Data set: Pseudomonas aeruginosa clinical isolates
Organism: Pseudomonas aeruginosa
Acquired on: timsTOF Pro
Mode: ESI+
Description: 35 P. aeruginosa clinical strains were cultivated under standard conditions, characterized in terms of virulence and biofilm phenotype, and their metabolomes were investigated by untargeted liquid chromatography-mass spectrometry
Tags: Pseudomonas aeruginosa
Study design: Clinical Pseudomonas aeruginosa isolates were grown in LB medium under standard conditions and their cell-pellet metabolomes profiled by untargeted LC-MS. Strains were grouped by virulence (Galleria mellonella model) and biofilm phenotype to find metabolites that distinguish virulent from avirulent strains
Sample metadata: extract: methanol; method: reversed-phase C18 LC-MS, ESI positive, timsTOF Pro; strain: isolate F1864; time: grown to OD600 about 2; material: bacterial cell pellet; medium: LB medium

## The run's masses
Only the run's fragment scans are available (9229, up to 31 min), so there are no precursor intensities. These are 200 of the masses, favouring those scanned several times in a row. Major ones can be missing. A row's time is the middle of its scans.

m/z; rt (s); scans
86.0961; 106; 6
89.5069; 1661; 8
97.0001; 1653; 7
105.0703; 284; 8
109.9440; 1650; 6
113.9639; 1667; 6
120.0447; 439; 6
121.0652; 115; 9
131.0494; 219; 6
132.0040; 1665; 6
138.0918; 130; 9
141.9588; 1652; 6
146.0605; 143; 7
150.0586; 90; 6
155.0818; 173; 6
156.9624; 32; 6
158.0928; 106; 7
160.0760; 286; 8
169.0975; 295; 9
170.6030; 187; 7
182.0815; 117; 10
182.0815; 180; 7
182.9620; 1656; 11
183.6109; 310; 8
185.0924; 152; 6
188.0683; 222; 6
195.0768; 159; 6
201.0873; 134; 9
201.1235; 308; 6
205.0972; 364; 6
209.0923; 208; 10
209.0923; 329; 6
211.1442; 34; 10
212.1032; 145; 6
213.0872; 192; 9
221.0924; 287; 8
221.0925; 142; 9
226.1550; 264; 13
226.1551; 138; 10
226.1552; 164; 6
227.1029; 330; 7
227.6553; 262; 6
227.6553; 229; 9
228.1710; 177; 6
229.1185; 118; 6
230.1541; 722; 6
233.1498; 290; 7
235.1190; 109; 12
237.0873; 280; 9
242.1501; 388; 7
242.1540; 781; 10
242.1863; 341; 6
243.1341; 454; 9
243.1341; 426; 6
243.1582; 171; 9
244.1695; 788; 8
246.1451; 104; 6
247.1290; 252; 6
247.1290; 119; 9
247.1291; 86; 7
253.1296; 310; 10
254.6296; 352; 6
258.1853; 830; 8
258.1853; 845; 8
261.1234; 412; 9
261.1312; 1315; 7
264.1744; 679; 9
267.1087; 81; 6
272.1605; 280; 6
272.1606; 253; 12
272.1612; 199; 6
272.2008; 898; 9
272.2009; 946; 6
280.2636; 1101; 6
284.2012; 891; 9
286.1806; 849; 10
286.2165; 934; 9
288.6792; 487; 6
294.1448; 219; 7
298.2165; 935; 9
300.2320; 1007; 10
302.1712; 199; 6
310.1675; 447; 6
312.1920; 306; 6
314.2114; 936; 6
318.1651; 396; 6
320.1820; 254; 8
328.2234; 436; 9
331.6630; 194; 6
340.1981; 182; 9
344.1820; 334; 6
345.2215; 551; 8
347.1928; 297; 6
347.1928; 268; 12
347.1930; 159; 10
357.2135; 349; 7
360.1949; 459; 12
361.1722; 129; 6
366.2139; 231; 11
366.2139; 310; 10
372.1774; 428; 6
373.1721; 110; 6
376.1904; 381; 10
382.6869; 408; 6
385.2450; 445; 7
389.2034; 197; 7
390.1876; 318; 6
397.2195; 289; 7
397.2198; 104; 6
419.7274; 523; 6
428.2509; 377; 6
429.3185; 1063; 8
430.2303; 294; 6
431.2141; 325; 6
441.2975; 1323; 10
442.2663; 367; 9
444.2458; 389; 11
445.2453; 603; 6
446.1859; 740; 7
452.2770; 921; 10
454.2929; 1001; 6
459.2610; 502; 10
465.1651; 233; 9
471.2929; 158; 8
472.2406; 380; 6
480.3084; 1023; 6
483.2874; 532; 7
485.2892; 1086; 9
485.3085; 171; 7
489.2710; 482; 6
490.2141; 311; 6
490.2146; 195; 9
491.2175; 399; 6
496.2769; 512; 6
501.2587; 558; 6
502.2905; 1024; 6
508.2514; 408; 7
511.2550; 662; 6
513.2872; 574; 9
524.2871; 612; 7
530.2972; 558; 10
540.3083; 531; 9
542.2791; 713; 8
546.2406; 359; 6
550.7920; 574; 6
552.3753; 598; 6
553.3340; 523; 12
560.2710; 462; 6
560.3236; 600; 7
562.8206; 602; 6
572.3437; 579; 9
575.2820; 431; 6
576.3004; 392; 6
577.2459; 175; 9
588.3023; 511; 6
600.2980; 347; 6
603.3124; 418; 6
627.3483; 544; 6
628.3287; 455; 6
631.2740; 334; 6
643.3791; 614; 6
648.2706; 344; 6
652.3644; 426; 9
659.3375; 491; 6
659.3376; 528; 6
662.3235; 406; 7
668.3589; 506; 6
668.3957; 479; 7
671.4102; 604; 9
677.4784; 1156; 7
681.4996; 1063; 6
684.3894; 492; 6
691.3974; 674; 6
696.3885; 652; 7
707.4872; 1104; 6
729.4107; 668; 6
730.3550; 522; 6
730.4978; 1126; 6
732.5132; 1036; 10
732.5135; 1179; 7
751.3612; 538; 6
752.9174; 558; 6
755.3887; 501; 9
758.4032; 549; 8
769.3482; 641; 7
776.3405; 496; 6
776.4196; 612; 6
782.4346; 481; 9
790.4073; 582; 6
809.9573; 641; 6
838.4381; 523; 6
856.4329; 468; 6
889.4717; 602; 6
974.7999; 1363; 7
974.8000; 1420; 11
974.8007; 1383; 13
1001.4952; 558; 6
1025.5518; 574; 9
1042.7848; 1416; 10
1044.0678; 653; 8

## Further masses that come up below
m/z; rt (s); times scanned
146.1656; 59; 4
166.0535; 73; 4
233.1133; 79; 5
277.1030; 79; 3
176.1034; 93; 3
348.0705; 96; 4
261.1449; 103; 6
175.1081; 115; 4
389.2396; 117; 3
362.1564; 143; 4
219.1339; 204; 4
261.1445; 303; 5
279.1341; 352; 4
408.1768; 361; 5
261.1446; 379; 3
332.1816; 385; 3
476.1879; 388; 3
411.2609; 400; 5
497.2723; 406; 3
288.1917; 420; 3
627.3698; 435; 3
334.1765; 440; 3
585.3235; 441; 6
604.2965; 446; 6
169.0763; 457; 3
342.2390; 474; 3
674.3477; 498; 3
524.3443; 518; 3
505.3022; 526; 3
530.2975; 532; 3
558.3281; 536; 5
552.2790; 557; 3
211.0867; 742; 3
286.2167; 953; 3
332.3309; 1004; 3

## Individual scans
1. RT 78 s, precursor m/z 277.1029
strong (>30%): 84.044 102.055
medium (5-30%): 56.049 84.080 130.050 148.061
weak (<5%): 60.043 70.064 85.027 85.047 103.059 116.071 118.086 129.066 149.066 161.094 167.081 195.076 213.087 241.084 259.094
Tentatively Glu-glu, NC(CCC(=O)O)C(=O)NC(CCC(=O)O)C(=O)O or a related isomer (C10H16N2O7, [M+H]+). Likely class: Carboxylic acids and derivatives.
Fragment ions: 167.081 C8H11N2O2+; 148.061 C5H10NO4+; 130.050 C5H8NO3+; 129.066 C5H9N2O2+; 102.055 C4H8NO2+; 84.080 C5H10N+; 84.044 C4H6NO+; 56.049 C3H6N+

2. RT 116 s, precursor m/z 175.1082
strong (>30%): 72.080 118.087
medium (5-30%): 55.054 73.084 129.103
Tentatively Gly-Val, CC(C)C(NC(=O)CN)C(=O)O or a related isomer (C7H14N2O3, [M+H]+).
Fragment ions: 129.103 C6H13N2O+ (loss of CH2O2); 118.087 C5H12NO2+ (loss of C2H3NO); 72.080 C4H10N+; 55.054 C4H7+

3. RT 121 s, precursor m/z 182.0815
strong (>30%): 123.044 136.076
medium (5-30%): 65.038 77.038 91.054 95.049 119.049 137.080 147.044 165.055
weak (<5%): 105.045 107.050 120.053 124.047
C9H11NO3, seen as [M+H]+. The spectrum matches Tyrosine, NC(Cc1ccc(O)cc1)C(=O)O (MSI level 2).
Fragment ions: 165.055 C9H9O3+ (loss of NH3); 147.044 C9H7O2+ (loss of H2O + NH3); 136.076 C8H10NO+ (loss of CH2O2); 123.044 C7H7O2+ (loss of C2H5NO); 119.049 C8H7O+ (loss of CH5NO2); 107.050 C7H7O+ (loss of C2H5NO2); 95.049 C6H7O+ (loss of C3H5NO2); 91.054 C7H7+ (loss of C2H5NO3); 77.038 C6H5+; 65.038 C5H5+

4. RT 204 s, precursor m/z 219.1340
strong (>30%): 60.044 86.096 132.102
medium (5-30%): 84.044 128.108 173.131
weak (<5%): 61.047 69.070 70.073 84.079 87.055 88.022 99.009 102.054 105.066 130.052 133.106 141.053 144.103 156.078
Tentative: Serylleucine (C9H18N2O4, [M+H]+), CC(C)CC(NC(=O)C(N)CO)C(=O)O, or a close isomer. The spectrum does not separate it from Ser-Ile (CCC(C)C(NC(=O)C(N)CO)C(=O)O).
Fragment ions: 144.103 C7H14NO2+ (loss of C2H5NO2); 132.102 C6H14NO2+ (loss of C3H5NO2); 105.066 C3H9N2O2+; 87.055 C3H7N2O+; 86.096 C5H12N+; 69.070 C5H9+; 60.044 C2H6NO+

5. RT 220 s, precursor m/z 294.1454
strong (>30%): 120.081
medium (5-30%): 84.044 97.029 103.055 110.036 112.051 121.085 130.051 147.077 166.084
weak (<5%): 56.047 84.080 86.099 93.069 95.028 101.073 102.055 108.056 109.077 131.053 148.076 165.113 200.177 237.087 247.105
Likely Phe-Gln, NC(=O)CCC(NC(=O)C(N)Cc1ccccc1)C(=O)O or a close isomer (C14H19N3O4, [M+H]+).
Fragment ions: 147.077 C5H11N2O3+; 120.081 C8H10N+; 112.051 C4H6N3O+; 109.077 C6H9N2+; 103.055 C8H7+; 97.029 C5H5O2+; 84.044 C4H6NO+

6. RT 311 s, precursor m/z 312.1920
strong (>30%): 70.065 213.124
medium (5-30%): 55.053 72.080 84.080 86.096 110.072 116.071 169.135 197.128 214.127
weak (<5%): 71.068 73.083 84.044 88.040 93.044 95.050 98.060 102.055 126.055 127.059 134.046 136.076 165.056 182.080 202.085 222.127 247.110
C15H25N3O4, [M+H]+: Val-pro-pro or an isomer (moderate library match). O=C(O)C1CCCN1C(=O)C1CCCN1C(=O)C(N)C(C)C.
Fragment ions: 213.124 C10H17N2O3+ (loss of C5H9NO); 197.128 C10H17N2O2+; 169.135 C9H17N2O+; 116.071 C5H10NO2+; 72.080 C4H10N+; 70.065 C4H8N+

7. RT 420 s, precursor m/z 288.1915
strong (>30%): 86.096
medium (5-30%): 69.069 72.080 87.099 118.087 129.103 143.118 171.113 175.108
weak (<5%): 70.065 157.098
Tentatively Ile-Gly-Val, CCC(C)C(N)C(=O)NCC(=O)NC(C(=O)O)C(C)C or a related isomer (C13H25N3O4, [M+H]+).
Fragment ions: 175.108 C7H15N2O3+; 171.113 C8H15N2O2+; 143.118 C7H15N2O+; 129.103 C6H13N2O+; 118.087 C5H12NO2+; 86.096 C5H12N+; 72.080 C4H10N+; 70.065 C4H8N+; 69.069 C5H9+

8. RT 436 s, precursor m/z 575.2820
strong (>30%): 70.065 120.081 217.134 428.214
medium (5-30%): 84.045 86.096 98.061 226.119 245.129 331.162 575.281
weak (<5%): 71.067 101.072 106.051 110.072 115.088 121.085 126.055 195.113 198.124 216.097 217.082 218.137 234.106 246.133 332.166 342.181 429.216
Likely NC(=O)CCC(NC(=O)C1CCCN1C(=O)C1CCCN1C(=O)C(N)Cc1ccccc1)C(=O)NC(CO)C(=O)O or a close isomer (C27H38N6O8, [M+H]+).
Fragment ions: 575.281 precursor; 428.214 C18H30N5O7+; 331.162 C13H23N4O6+; 245.129 C14H17N2O2+; 226.119 C10H16N3O3+; 217.134 C13H17N2O+; 126.055 C6H8NO2+; 120.081 C8H10N+; 115.088 C5H11N2O+; 106.051 C3H8NO3+; 98.061 C5H8NO+; 86.096 C5H12N+; 84.045 C4H6NO+; 70.065 C4H8N+

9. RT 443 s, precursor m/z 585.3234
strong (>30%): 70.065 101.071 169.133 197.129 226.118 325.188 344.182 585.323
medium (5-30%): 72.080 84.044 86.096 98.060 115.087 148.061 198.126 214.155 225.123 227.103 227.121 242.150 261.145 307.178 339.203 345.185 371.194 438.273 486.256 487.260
Tentatively CC(C)CC(NC(=O)C(CCC(N)=O)NC(=O)C1CCCN1C(=O)C(N)C(C)C)C(=O)NC(CCC(=O)O)C(=O)O or a related isomer (C26H44N6O9, [M+H]+). Likely class: Polypeptides.
Possible structures for C26H44N6O9 [M+H]+ (probability): CC(C)CC(NC(=O)C(CCC(N)=O)NC(=O)C1CCCN1C(=O)C(N)C(C)C)C(=O)NC(CCC(=O)O)C(=O)O, p=0.13; none of these, p=0.87
Fragment ions: 585.323 precursor; 486.256 C21H36N5O8+ (loss of C5H9NO); 371.194 C16H27N4O6+; 344.182 C15H26N3O6+; 307.178 C15H23N4O3+; 242.150 C11H20N3O3+; 227.103 C10H15N2O4+; 226.118 C10H16N3O3+; 225.123 C11H17N2O3+; 214.155 C10H20N3O2+; 197.129 C10H17N2O2+; 169.133 C9H17N2O+; 148.061 C5H10NO4+; 115.087 C5H11N2O+; 101.071 C4H9N2O+; 98.060 C5H8NO+; 86.096 C5H12N+; 84.044 C4H6NO+; 72.080 C4H10N+; 70.065 C4H8N+

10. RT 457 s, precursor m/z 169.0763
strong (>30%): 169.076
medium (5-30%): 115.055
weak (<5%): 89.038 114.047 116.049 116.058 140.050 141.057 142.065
Level 2: Norharman | C11H8N2 | [M+H]+ | c1ccc2c(c1)[nH]c1cnccc12.
Fragment ions: 169.076 precursor; 142.065 C10H8N+ (loss of HCN); 141.057 C10H7N+•; 140.050 C10H6N+ (loss of CH3N); 116.049 C8H6N+ (loss of C3H3N); 115.055 C9H7+ (loss of C2H2N2); 89.038 C7H5+ (loss of C4H4N2)

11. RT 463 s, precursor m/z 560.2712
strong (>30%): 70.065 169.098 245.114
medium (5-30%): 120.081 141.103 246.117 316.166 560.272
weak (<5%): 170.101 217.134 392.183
Likely CC(N)C(=O)N1CCCC1C(=O)NC(Cc1ccccc1)C(=O)N1CCCC1C(=O)NC(CCC(=O)O)C(=O)O or a close isomer (C27H37N5O8, [M+H]+).
Fragment ions: 560.272 precursor; 316.166 C17H22N3O3+; 245.114 C10H17N2O5+; 169.098 C8H13N2O2+; 141.103 C7H13N2O+; 120.081 C8H10N+; 70.065 C4H8N+

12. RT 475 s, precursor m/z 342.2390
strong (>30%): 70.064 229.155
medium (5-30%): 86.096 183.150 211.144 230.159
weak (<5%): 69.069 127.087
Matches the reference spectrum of diprotin A. Formula C17H31N3O4, ion [M+H]+, structure CCC(C)C(N)C(=O)N1CCCC1C(=O)NC(C(=O)O)C(C)CC. Regioisomers cannot be ruled out by MS2.
Fragment ions: 229.155 C11H21N2O3+; 211.144 C11H19N2O2+; 183.150 C10H19N2O+; 86.096 C5H12N+; 70.064 C4H8N+; 69.069 C5H9+

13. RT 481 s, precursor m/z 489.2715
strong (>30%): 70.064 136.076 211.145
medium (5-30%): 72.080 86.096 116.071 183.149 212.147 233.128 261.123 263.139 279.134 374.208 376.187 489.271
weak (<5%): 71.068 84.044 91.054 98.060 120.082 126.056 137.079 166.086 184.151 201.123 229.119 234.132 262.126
Tentatively CC(C)CC(N)C(=O)N1CCCC1C(=O)NC(Cc1ccc(O)cc1)C(=O)N1CCCC1C(=O)O or a related isomer (C25H36N4O6, [M+H]+). Likely class: Polypeptides.
Fragment ions: 489.271 precursor; 376.187 C19H26N3O5+; 374.208 C20H28N3O4+; 279.134 C14H19N2O4+; 263.139 C14H19N2O3+; 261.123 C14H17N2O3+; 233.128 C13H17N2O2+; 211.145 C11H19N2O2+; 183.149 C10H19N2O+; 136.076 C8H10NO+; 116.071 C5H10NO2+; 98.060 C5H8NO+; 86.096 C5H12N+; 72.080 C4H10N+; 70.064 C4H8N+

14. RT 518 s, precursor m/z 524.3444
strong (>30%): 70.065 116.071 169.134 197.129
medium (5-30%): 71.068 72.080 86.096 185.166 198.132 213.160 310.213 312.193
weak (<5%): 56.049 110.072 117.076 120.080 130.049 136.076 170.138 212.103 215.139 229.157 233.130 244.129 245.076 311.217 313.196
Tentatively CC(C)CC(NC(=O)C(N)C(C)C)C(=O)N1CCCC1C(=O)NC(C(=O)N1CCCC1C(=O)O)C(C)C or a related isomer (C26H45N5O6, [M+H]+).
Fragment ions: 312.193 C15H26N3O4+; 310.213 C16H28N3O3+; 215.139 C10H19N2O3+; 213.160 C11H21N2O2+; 197.129 C10H17N2O2+; 185.166 C10H21N2O+; 169.134 C9H17N2O+; 116.071 C5H10NO2+; 86.096 C5H12N+; 72.080 C4H10N+; 70.065 C4H8N+

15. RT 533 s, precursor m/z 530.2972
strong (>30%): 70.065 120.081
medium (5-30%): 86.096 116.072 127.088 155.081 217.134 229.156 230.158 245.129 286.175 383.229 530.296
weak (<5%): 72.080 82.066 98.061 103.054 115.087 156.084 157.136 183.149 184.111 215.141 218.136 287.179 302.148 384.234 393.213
Tentatively CCC(C)C(NC(=O)C1CCCN1C(=O)CNC(=O)C1CCCN1C(=O)C(N)Cc1ccccc1)C(=O)O or a related isomer (C27H39N5O6, [M+H]+). Likely class: Polypeptides.
Possible structures for C27H39N5O6 [M+H]+ (probability): CCC(C)C(NC(=O)C1CCCN1C(=O)CNC(=O)C1CCCN1C(=O)C(N)Cc1ccccc1)C(=O)O, p=0.40; CC(C)CC(NC(=O)C1CCCN1C(=O)CNC(=O)C1CCCN1C(=O)C(N)Cc1ccccc1)C(=O)O (in silico), p=0.04; none of these, p=0.56
Fragment ions: 530.296 precursor; 383.229 C18H31N4O5+; 245.129 C14H17N2O2+; 229.156 C11H21N2O3+; 217.134 C13H17N2O+; 155.081 C7H11N2O2+; 127.088 C6H11N2O+; 120.081 C8H10N+; 116.072 C5H10NO2+; 98.061 C5H8NO+; 70.065 C4H8N+

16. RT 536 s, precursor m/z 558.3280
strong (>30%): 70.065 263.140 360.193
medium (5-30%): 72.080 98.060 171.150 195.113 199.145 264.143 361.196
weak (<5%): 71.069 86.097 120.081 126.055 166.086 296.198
Likely CC(C)C(N)C(=O)NC(C(=O)N1CCCC1C(=O)N1CCCC1C(=O)NC(Cc1ccccc1)C(=O)O)C(C)C or a close isomer (C29H43N5O6, [M+H]+).
Fragment ions: 360.193 C19H26N3O4+; 263.140 C14H19N2O3+; 199.145 C10H19N2O2+; 195.113 C10H15N2O2+; 171.150 C9H19N2O+; 98.060 C5H8NO+; 72.080 C4H10N+; 70.065 C4H8N+

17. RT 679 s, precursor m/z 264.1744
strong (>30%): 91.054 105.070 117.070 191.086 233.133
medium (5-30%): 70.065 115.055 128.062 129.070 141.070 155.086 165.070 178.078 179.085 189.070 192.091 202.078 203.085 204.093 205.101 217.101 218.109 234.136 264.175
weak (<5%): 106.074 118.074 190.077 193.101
[M+H]+, C19H21N, CNCCC=C1c2ccccc2CCc2ccccc21, Nortriptyline [level 2].
Fragment ions: 264.175 precursor; 233.133 C18H17+ (loss of CH5N); 218.109 C17H14+•; 205.101 C16H13+ (loss of C3H9N); 193.101 C15H13+ (loss of C4H9N); 191.086 C15H11+ (loss of C4H11N); 179.085 C14H11+ (loss of C5H11N); 178.078 C14H10+•; 165.070 C13H9+ (loss of C6H13N); 155.086 C12H11+; 141.070 C11H9+; 129.070 C10H9+; 117.070 C9H9+; 115.055 C9H7+; 105.070 C8H9+; 91.054 C7H7+ benzyl/tropylium; 70.065 C4H8N+

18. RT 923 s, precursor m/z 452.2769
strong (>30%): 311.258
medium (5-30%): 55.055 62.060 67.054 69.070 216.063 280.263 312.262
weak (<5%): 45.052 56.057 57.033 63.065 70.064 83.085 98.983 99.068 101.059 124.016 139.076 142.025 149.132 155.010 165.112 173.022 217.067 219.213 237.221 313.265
Level 3: LPE 16:1 | C21H42NO7P | [M+H]+.
Fragment ions: 311.258 C19H35O3+; 280.263 C18H34NO+; 237.221 C16H29O+; 216.063 C5H15NO6P+; 98.983 H4O4P+; 69.070 C5H9+; 67.054 C5H7+; 62.060 C2H8NO+; 57.033 C3H5O+; 55.055 C4H7+

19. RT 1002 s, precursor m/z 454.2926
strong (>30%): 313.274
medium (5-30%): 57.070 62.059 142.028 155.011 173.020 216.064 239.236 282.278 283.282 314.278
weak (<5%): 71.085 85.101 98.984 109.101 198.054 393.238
Level 3: LPE 16:0 | C21H44NO7P | [M+H]+.
Fragment ions: 313.274 C19H37O3+; 282.278 C18H36NO+; 239.236 C16H31O+; 216.064 C5H15NO6P+; 198.054 C5H13NO5P+; 155.011 C3H8O5P+; 142.028 C2H9NO4P+; 98.984 H4O4P+; 62.059 C2H8NO+; 57.070 C4H9+

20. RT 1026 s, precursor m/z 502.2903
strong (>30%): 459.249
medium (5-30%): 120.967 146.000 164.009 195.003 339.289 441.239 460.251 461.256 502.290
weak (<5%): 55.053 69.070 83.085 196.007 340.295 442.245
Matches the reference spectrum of LPE 18:1: C23H46NO7P, ion [M+Na]+.
Fragment ions: 502.290 precursor; 459.249 C21H41NaO7P+ (loss of C2H5N); 441.239 C21H39NaO6P+ (loss of C2H7NO); 195.003 C3H9NaO6P+; 164.009 C2H8NNaO4P+; 146.000 C4H5NO3P+; 83.085 C6H11+

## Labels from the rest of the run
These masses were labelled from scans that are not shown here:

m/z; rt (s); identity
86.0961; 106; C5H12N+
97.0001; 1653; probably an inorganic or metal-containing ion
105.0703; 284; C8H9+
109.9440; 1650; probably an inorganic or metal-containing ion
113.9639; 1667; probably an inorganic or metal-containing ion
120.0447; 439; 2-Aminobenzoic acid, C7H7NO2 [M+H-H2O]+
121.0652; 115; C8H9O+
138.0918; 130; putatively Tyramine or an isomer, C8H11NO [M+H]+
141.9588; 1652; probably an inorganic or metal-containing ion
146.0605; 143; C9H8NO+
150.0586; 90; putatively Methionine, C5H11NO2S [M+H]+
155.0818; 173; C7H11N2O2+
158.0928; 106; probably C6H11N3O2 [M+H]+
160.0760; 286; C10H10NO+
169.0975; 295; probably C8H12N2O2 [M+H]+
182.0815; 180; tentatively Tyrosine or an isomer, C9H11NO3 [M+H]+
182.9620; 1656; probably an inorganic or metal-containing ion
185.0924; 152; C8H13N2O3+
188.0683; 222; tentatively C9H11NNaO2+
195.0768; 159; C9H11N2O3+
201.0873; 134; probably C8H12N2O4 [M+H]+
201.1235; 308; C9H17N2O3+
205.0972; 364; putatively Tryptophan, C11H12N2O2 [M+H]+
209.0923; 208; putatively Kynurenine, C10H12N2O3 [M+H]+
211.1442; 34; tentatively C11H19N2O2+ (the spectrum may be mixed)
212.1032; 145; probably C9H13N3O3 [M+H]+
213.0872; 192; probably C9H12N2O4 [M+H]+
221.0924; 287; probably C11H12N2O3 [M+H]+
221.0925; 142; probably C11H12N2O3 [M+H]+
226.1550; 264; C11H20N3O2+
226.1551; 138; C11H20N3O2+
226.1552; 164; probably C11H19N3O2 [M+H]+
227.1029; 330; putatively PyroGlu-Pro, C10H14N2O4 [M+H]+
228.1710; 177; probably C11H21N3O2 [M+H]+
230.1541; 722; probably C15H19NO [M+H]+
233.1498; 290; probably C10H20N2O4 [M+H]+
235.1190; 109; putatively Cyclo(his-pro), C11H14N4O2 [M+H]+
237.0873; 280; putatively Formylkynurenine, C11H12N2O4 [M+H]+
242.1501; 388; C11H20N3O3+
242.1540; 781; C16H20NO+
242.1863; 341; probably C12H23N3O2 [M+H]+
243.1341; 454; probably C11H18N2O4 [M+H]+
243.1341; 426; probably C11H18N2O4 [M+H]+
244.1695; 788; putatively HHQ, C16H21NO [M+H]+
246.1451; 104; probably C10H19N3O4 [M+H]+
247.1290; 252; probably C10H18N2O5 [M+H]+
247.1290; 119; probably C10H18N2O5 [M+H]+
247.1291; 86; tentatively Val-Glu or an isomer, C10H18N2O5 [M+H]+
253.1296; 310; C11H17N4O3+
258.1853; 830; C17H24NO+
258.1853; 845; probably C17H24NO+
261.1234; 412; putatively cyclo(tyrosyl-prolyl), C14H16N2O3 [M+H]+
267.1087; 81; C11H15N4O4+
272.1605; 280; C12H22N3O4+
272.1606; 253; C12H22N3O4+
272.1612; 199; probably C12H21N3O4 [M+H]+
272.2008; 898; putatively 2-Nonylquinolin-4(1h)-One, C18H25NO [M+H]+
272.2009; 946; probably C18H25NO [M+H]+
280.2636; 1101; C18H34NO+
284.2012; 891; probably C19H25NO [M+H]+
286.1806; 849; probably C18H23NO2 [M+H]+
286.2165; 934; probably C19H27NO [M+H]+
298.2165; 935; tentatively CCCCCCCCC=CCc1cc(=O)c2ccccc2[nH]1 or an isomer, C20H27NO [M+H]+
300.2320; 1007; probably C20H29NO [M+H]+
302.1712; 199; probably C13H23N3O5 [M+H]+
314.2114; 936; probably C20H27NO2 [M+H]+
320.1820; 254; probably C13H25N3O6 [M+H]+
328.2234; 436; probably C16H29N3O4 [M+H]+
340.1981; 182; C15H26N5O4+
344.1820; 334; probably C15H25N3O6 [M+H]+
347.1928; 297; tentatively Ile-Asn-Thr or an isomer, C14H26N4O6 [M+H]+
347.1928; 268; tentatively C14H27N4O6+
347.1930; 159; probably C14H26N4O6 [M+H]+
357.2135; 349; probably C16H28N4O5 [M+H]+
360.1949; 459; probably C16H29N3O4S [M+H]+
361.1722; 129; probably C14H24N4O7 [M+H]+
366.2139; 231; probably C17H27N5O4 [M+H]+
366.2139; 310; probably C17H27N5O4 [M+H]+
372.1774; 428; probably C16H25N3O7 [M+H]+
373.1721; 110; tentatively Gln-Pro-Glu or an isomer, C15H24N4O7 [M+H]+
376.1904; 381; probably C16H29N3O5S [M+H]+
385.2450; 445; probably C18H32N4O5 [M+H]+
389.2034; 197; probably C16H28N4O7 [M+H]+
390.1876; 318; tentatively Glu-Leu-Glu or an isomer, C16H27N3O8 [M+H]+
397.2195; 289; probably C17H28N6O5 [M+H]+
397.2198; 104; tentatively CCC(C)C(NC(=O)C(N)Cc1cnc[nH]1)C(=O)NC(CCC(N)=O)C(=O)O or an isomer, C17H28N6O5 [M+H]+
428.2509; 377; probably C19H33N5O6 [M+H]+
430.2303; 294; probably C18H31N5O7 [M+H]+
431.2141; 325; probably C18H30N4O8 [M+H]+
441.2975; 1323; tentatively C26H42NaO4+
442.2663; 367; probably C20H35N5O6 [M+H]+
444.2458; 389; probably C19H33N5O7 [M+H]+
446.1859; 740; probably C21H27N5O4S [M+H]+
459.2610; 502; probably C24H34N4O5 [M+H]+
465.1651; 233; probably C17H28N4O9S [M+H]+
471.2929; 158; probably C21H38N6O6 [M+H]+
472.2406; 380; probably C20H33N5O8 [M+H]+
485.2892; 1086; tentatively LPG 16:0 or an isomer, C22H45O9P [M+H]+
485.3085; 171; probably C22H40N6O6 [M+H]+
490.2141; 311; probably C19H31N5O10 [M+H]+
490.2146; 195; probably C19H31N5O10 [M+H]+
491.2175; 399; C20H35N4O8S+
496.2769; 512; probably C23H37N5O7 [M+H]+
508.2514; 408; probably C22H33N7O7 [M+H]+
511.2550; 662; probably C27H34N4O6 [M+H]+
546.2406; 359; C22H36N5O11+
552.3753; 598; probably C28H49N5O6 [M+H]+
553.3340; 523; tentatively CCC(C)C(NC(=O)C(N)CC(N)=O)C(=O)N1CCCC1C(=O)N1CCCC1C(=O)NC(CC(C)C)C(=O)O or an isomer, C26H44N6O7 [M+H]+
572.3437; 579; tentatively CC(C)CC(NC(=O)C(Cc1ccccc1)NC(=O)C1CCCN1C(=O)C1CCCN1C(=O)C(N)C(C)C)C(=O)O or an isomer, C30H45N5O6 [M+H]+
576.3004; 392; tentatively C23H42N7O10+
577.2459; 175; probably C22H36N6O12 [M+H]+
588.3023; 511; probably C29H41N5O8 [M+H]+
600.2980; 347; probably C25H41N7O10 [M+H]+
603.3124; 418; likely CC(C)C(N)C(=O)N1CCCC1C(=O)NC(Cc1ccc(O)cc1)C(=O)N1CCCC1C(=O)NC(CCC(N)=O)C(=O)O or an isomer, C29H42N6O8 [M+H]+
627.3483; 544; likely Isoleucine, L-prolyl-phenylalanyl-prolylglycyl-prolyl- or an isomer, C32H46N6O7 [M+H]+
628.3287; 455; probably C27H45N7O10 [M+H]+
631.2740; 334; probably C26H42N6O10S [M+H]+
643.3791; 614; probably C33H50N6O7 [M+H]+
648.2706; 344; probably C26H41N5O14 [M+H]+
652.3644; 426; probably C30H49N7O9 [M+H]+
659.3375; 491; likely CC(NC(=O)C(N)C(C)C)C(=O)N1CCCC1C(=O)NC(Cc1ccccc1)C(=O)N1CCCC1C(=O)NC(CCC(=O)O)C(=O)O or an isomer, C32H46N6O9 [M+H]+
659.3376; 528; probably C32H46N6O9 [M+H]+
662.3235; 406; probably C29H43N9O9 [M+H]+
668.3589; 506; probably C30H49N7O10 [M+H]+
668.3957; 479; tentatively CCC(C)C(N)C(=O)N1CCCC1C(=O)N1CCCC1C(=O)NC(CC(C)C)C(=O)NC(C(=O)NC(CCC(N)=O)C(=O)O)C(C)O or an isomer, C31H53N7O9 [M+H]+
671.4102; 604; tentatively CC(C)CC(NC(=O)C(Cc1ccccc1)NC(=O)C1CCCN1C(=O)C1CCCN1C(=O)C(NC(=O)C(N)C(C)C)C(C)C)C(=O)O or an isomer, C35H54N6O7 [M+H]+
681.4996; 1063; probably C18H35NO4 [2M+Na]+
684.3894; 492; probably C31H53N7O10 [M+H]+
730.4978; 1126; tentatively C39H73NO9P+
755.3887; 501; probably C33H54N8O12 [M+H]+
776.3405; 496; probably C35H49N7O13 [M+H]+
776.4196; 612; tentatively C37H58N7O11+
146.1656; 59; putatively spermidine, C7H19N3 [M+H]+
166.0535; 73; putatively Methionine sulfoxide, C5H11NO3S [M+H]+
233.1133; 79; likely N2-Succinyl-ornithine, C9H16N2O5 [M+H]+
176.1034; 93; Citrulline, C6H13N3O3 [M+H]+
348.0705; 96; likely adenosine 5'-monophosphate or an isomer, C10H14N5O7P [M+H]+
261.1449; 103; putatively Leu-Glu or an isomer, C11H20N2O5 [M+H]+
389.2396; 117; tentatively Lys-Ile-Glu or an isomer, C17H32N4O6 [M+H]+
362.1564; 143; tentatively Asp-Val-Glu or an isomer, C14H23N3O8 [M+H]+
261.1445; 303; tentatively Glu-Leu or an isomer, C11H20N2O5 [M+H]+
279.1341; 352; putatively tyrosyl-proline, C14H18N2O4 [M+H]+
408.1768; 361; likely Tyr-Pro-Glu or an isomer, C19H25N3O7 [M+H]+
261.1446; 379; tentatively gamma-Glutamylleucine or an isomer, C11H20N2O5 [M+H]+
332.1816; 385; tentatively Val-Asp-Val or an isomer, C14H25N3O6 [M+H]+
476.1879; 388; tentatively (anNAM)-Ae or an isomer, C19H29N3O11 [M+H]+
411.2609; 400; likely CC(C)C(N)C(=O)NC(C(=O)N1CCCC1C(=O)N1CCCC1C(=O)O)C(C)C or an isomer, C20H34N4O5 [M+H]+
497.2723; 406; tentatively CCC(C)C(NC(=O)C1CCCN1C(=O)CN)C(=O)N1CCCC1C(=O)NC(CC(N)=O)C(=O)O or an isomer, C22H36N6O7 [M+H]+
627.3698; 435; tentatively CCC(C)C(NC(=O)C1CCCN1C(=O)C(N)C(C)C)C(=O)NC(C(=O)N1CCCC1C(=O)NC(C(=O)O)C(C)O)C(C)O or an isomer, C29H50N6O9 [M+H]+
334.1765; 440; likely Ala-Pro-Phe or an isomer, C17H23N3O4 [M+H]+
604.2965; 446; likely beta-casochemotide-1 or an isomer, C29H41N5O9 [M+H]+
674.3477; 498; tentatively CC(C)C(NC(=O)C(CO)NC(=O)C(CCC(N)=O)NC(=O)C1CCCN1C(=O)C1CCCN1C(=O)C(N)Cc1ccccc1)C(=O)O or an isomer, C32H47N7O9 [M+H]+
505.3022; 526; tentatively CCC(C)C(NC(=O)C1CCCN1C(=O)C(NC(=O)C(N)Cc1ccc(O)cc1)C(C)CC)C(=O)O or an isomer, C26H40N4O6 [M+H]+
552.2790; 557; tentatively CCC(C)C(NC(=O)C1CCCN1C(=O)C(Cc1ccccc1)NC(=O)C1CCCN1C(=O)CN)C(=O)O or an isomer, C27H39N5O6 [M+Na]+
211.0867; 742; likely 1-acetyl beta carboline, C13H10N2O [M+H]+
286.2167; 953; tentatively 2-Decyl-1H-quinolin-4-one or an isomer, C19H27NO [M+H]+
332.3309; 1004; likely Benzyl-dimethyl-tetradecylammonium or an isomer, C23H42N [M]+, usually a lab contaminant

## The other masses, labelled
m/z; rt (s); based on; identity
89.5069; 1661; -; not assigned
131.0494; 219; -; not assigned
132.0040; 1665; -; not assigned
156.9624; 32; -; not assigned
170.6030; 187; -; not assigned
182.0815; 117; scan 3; putatively Tyrosine, C9H11NO3 [M+H]+
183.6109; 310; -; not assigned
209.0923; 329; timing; probably [M+H-H2O]+ of the molecule that gives 227.1029 (putatively PyroGlu-Pro)
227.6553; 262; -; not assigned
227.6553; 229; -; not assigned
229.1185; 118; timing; probably [M+H-H2O]+ of the molecule that gives 247.1290 (C10H18N2O5)
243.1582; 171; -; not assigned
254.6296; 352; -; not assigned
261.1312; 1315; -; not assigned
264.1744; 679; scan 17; putatively Nortriptyline, C19H21N [M+H]+
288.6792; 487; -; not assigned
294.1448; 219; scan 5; likely Phe-Gln or an isomer, C14H19N3O4 [M+H]+
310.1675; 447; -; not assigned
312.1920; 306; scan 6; tentatively Val-pro-pro or an isomer, C15H25N3O4 [M+H]+
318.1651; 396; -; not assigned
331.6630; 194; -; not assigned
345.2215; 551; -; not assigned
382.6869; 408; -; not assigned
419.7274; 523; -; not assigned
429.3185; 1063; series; probably an ethoxylated polymer, in a series with steps of C2H4O
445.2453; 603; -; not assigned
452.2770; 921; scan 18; LPE 16:1, C21H42NO7P [M+H]+
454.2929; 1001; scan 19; LPE 16:0, C21H44NO7P [M+H]+
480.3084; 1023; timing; probably [M+H]+ of the molecule that gives 502.2905 (putatively LPE 18:1)
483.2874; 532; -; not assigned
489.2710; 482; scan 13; tentatively CC(C)CC(N)C(=O)N1CCCC1C(=O)NC(Cc1ccc(O)cc1)C(=O)N1CCCC1C(=O)O or an isomer, C25H36N4O6 [M+H]+
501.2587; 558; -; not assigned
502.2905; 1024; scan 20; putatively LPE 18:1, C23H46NO7P [M+Na]+
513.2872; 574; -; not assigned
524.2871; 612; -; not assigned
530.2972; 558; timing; probably [M+H]+ of the molecule that gives 552.2790 (C27H39N5O6)
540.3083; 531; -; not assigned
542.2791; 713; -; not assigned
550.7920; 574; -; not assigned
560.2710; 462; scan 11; likely CC(N)C(=O)N1CCCC1C(=O)NC(Cc1ccccc1)C(=O)N1CCCC1C(=O)NC(CCC(=O)O)C(=O)O or an isomer, C27H37N5O8 [M+H]+
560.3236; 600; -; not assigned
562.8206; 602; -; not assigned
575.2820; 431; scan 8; likely NC(=O)CCC(NC(=O)C1CCCN1C(=O)C1CCCN1C(=O)C(N)Cc1ccccc1)C(=O)NC(CO)C(=O)O or an isomer, C27H38N6O8 [M+H]+
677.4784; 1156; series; probably an ethoxylated polymer, in a series with steps of C2H4O
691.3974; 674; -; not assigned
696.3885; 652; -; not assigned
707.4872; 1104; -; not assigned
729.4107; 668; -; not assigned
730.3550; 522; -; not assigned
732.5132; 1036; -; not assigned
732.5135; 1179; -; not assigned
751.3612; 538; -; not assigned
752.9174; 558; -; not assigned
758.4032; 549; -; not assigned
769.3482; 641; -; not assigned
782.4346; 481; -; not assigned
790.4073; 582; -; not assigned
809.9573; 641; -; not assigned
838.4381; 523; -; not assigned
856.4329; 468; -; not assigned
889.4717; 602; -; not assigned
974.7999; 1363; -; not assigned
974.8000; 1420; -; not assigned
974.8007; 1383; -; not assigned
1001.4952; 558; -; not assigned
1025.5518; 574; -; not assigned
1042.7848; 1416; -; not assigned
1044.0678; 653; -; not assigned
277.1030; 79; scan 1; tentatively Glu-glu or an isomer, C10H16N2O7 [M+H]+
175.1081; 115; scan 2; tentatively Gly-Val or an isomer, C7H14N2O3 [M+H]+
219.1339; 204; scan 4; tentatively Serylleucine or an isomer, C9H18N2O4 [M+H]+
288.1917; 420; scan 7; tentatively Ile-Gly-Val or an isomer, C13H25N3O4 [M+H]+
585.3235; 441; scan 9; tentatively CC(C)CC(NC(=O)C(CCC(N)=O)NC(=O)C1CCCN1C(=O)C(N)C(C)C)C(=O)NC(CCC(=O)O)C(=O)O or an isomer, C26H44N6O9 [M+H]+
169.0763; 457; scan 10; putatively Norharman, C11H8N2 [M+H]+
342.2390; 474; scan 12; putatively diprotin A or an isomer, C17H31N3O4 [M+H]+
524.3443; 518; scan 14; tentatively CC(C)CC(NC(=O)C(N)C(C)C)C(=O)N1CCCC1C(=O)NC(C(=O)N1CCCC1C(=O)O)C(C)C or an isomer, C26H45N5O6 [M+H]+
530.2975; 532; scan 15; tentatively CCC(C)C(NC(=O)C1CCCN1C(=O)CNC(=O)C1CCCN1C(=O)C(N)Cc1ccccc1)C(=O)O or an isomer, C27H39N5O6 [M+H]+
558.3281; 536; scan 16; likely CC(C)C(N)C(=O)NC(C(=O)N1CCCC1C(=O)N1CCCC1C(=O)NC(Cc1ccccc1)C(=O)O)C(C)C or an isomer, C29H43N5O6 [M+H]+

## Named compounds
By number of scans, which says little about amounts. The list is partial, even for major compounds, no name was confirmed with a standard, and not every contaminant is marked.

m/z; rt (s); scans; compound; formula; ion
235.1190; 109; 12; putatively Cyclo(his-pro); C11H14N4O2; [M+H]+
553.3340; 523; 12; tentatively CCC(C)C(NC(=O)C(N)CC(N)=O)C(=O)N1CCCC1C(=O)N1CCCC1C(=O)NC(CC(C)C)C(=O)O or an isomer; C26H44N6O7; [M+H]+
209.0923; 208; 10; putatively Kynurenine; C10H12N2O3; [M+H]+
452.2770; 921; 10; LPE 16:1; C21H42NO7P; [M+H]+
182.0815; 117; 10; putatively Tyrosine; C9H11NO3; [M+H]+
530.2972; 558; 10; tentatively CCC(C)C(NC(=O)C1CCCN1C(=O)C(Cc1ccccc1)NC(=O)C1CCCN1C(=O)CN)C(=O)O or an isomer; C27H39N5O6; probably [M+H]+
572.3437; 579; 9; tentatively CC(C)CC(NC(=O)C(Cc1ccccc1)NC(=O)C1CCCN1C(=O)C1CCCN1C(=O)C(N)C(C)C)C(=O)O or an isomer; C30H45N5O6; [M+H]+
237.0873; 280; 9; putatively Formylkynurenine; C11H12N2O4; [M+H]+
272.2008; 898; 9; putatively 2-Nonylquinolin-4(1h)-One; C18H25NO; [M+H]+
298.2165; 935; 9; tentatively CCCCCCCCC=CCc1cc(=O)c2ccccc2[nH]1 or an isomer; C20H27NO; [M+H]+
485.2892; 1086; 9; tentatively LPG 16:0 or an isomer; C22H45O9P; [M+H]+
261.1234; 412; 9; putatively cyclo(tyrosyl-prolyl); C14H16N2O3; [M+H]+
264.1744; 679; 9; putatively Nortriptyline; C19H21N; [M+H]+
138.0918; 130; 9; putatively Tyramine or an isomer; C8H11NO; [M+H]+
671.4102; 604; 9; tentatively CC(C)CC(NC(=O)C(Cc1ccccc1)NC(=O)C1CCCN1C(=O)C1CCCN1C(=O)C(NC(=O)C(N)C(C)C)C(C)C)C(=O)O or an isomer; C35H54N6O7; [M+H]+
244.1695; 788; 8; putatively HHQ; C16H21NO; [M+H]+
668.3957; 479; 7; tentatively CCC(C)C(N)C(=O)N1CCCC1C(=O)N1CCCC1C(=O)NC(CC(C)C)C(=O)NC(C(=O)NC(CCC(N)=O)C(=O)O)C(C)O or an isomer; C31H53N7O9; [M+H]+
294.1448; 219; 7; likely Phe-Gln or an isomer; C14H19N3O4; [M+H]+
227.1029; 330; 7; putatively PyroGlu-Pro; C10H14N2O4; [M+H]+
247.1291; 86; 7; tentatively Val-Glu or an isomer; C10H18N2O5; [M+H]+
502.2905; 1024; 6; putatively LPE 18:1; C23H46NO7P; [M+Na]+
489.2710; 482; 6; tentatively CC(C)CC(N)C(=O)N1CCCC1C(=O)NC(Cc1ccc(O)cc1)C(=O)N1CCCC1C(=O)O or an isomer; C25H36N4O6; [M+H]+
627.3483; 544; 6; likely Isoleucine, L-prolyl-phenylalanyl-prolylglycyl-prolyl- or an isomer; C32H46N6O7; [M+H]+
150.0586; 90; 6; putatively Methionine; C5H11NO2S; [M+H]+
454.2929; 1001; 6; LPE 16:0; C21H44NO7P; [M+H]+
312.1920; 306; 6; tentatively Val-pro-pro or an isomer; C15H25N3O4; [M+H]+
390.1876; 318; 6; tentatively Glu-Leu-Glu or an isomer; C16H27N3O8; [M+H]+
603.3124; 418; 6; likely CC(C)C(N)C(=O)N1CCCC1C(=O)NC(Cc1ccc(O)cc1)C(=O)N1CCCC1C(=O)NC(CCC(N)=O)C(=O)O or an isomer; C29H42N6O8; [M+H]+
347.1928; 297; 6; tentatively Ile-Asn-Thr or an isomer; C14H26N4O6; [M+H]+
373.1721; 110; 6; tentatively Gln-Pro-Glu or an isomer; C15H24N4O7; [M+H]+
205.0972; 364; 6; putatively Tryptophan; C11H12N2O2; [M+H]+
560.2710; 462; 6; likely CC(N)C(=O)N1CCCC1C(=O)NC(Cc1ccccc1)C(=O)N1CCCC1C(=O)NC(CCC(=O)O)C(=O)O or an isomer; C27H37N5O8; [M+H]+
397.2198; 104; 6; tentatively CCC(C)C(NC(=O)C(N)Cc1cnc[nH]1)C(=O)NC(CCC(N)=O)C(=O)O or an isomer; C17H28N6O5; [M+H]+
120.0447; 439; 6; 2-Aminobenzoic acid; C7H7NO2; [M+H-H2O]+
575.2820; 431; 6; likely NC(=O)CCC(NC(=O)C1CCCN1C(=O)C1CCCN1C(=O)C(N)Cc1ccccc1)C(=O)NC(CO)C(=O)O or an isomer; C27H38N6O8; [M+H]+
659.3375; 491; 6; likely CC(NC(=O)C(N)C(C)C)C(=O)N1CCCC1C(=O)NC(Cc1ccccc1)C(=O)N1CCCC1C(=O)NC(CCC(=O)O)C(=O)O or an isomer; C32H46N6O9; [M+H]+
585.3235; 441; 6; tentatively CC(C)CC(NC(=O)C(CCC(N)=O)NC(=O)C1CCCN1C(=O)C(N)C(C)C)C(=O)NC(CCC(=O)O)C(=O)O or an isomer; C26H44N6O9; [M+H]+
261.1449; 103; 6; putatively Leu-Glu or an isomer; C11H20N2O5; [M+H]+
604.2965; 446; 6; likely beta-casochemotide-1 or an isomer; C29H41N5O9; [M+H]+
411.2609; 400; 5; likely CC(C)C(N)C(=O)NC(C(=O)N1CCCC1C(=O)N1CCCC1C(=O)O)C(C)C or an isomer; C20H34N4O5; [M+H]+
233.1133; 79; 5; likely N2-Succinyl-ornithine; C9H16N2O5; [M+H]+
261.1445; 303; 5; tentatively Glu-Leu or an isomer; C11H20N2O5; [M+H]+
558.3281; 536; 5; likely CC(C)C(N)C(=O)NC(C(=O)N1CCCC1C(=O)N1CCCC1C(=O)NC(Cc1ccccc1)C(=O)O)C(C)C or an isomer; C29H43N5O6; [M+H]+
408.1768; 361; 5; likely Tyr-Pro-Glu or an isomer; C19H25N3O7; [M+H]+
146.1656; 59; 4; putatively spermidine; C7H19N3; [M+H]+
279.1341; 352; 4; putatively tyrosyl-proline; C14H18N2O4; [M+H]+
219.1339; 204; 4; tentatively Serylleucine or an isomer; C9H18N2O4; [M+H]+
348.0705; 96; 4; likely adenosine 5'-monophosphate or an isomer; C10H14N5O7P; [M+H]+
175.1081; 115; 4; tentatively Gly-Val or an isomer; C7H14N2O3; [M+H]+
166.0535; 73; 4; putatively Methionine sulfoxide; C5H11NO3S; [M+H]+
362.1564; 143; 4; tentatively Asp-Val-Glu or an isomer; C14H23N3O8; [M+H]+
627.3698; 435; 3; tentatively CCC(C)C(NC(=O)C1CCCN1C(=O)C(N)C(C)C)C(=O)NC(C(=O)N1CCCC1C(=O)NC(C(=O)O)C(C)O)C(C)O or an isomer; C29H50N6O9; [M+H]+
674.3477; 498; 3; tentatively CC(C)C(NC(=O)C(CO)NC(=O)C(CCC(N)=O)NC(=O)C1CCCN1C(=O)C1CCCN1C(=O)C(N)Cc1ccccc1)C(=O)O or an isomer; C32H47N7O9; [M+H]+
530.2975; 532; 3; tentatively CCC(C)C(NC(=O)C1CCCN1C(=O)CNC(=O)C1CCCN1C(=O)C(N)Cc1ccccc1)C(=O)O or an isomer; C27H39N5O6; [M+H]+
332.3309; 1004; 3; likely Benzyl-dimethyl-tetradecylammonium or an isomer, usually a lab contaminant; C23H42N; [M]+
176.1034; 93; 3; Citrulline; C6H13N3O3; [M+H]+
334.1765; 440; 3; likely Ala-Pro-Phe or an isomer; C17H23N3O4; [M+H]+
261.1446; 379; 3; tentatively gamma-Glutamylleucine or an isomer; C11H20N2O5; [M+H]+
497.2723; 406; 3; tentatively CCC(C)C(NC(=O)C1CCCN1C(=O)CN)C(=O)N1CCCC1C(=O)NC(CC(N)=O)C(=O)O or an isomer; C22H36N6O7; [M+H]+
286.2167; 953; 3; tentatively 2-Decyl-1H-quinolin-4-one or an isomer; C19H27NO; [M+H]+
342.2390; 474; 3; putatively diprotin A or an isomer; C17H31N3O4; [M+H]+
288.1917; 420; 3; tentatively Ile-Gly-Val or an isomer; C13H25N3O4; [M+H]+
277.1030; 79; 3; tentatively Glu-glu or an isomer; C10H16N2O7; [M+H]+
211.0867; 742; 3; likely 1-acetyl beta carboline; C13H10N2O; [M+H]+
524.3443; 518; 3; tentatively CC(C)CC(NC(=O)C(N)C(C)C)C(=O)N1CCCC1C(=O)NC(C(=O)N1CCCC1C(=O)O)C(C)C or an isomer; C26H45N5O6; [M+H]+
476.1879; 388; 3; tentatively (anNAM)-Ae or an isomer; C19H29N3O11; [M+H]+
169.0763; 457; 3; putatively Norharman; C11H8N2; [M+H]+
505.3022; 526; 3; tentatively CCC(C)C(NC(=O)C1CCCN1C(=O)C(NC(=O)C(N)Cc1ccc(O)cc1)C(C)CC)C(=O)O or an isomer; C26H40N4O6; [M+H]+
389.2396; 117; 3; tentatively Lys-Ile-Glu or an isomer; C17H32N4O6; [M+H]+
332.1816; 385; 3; tentatively Val-Asp-Val or an isomer; C14H25N3O6; [M+H]+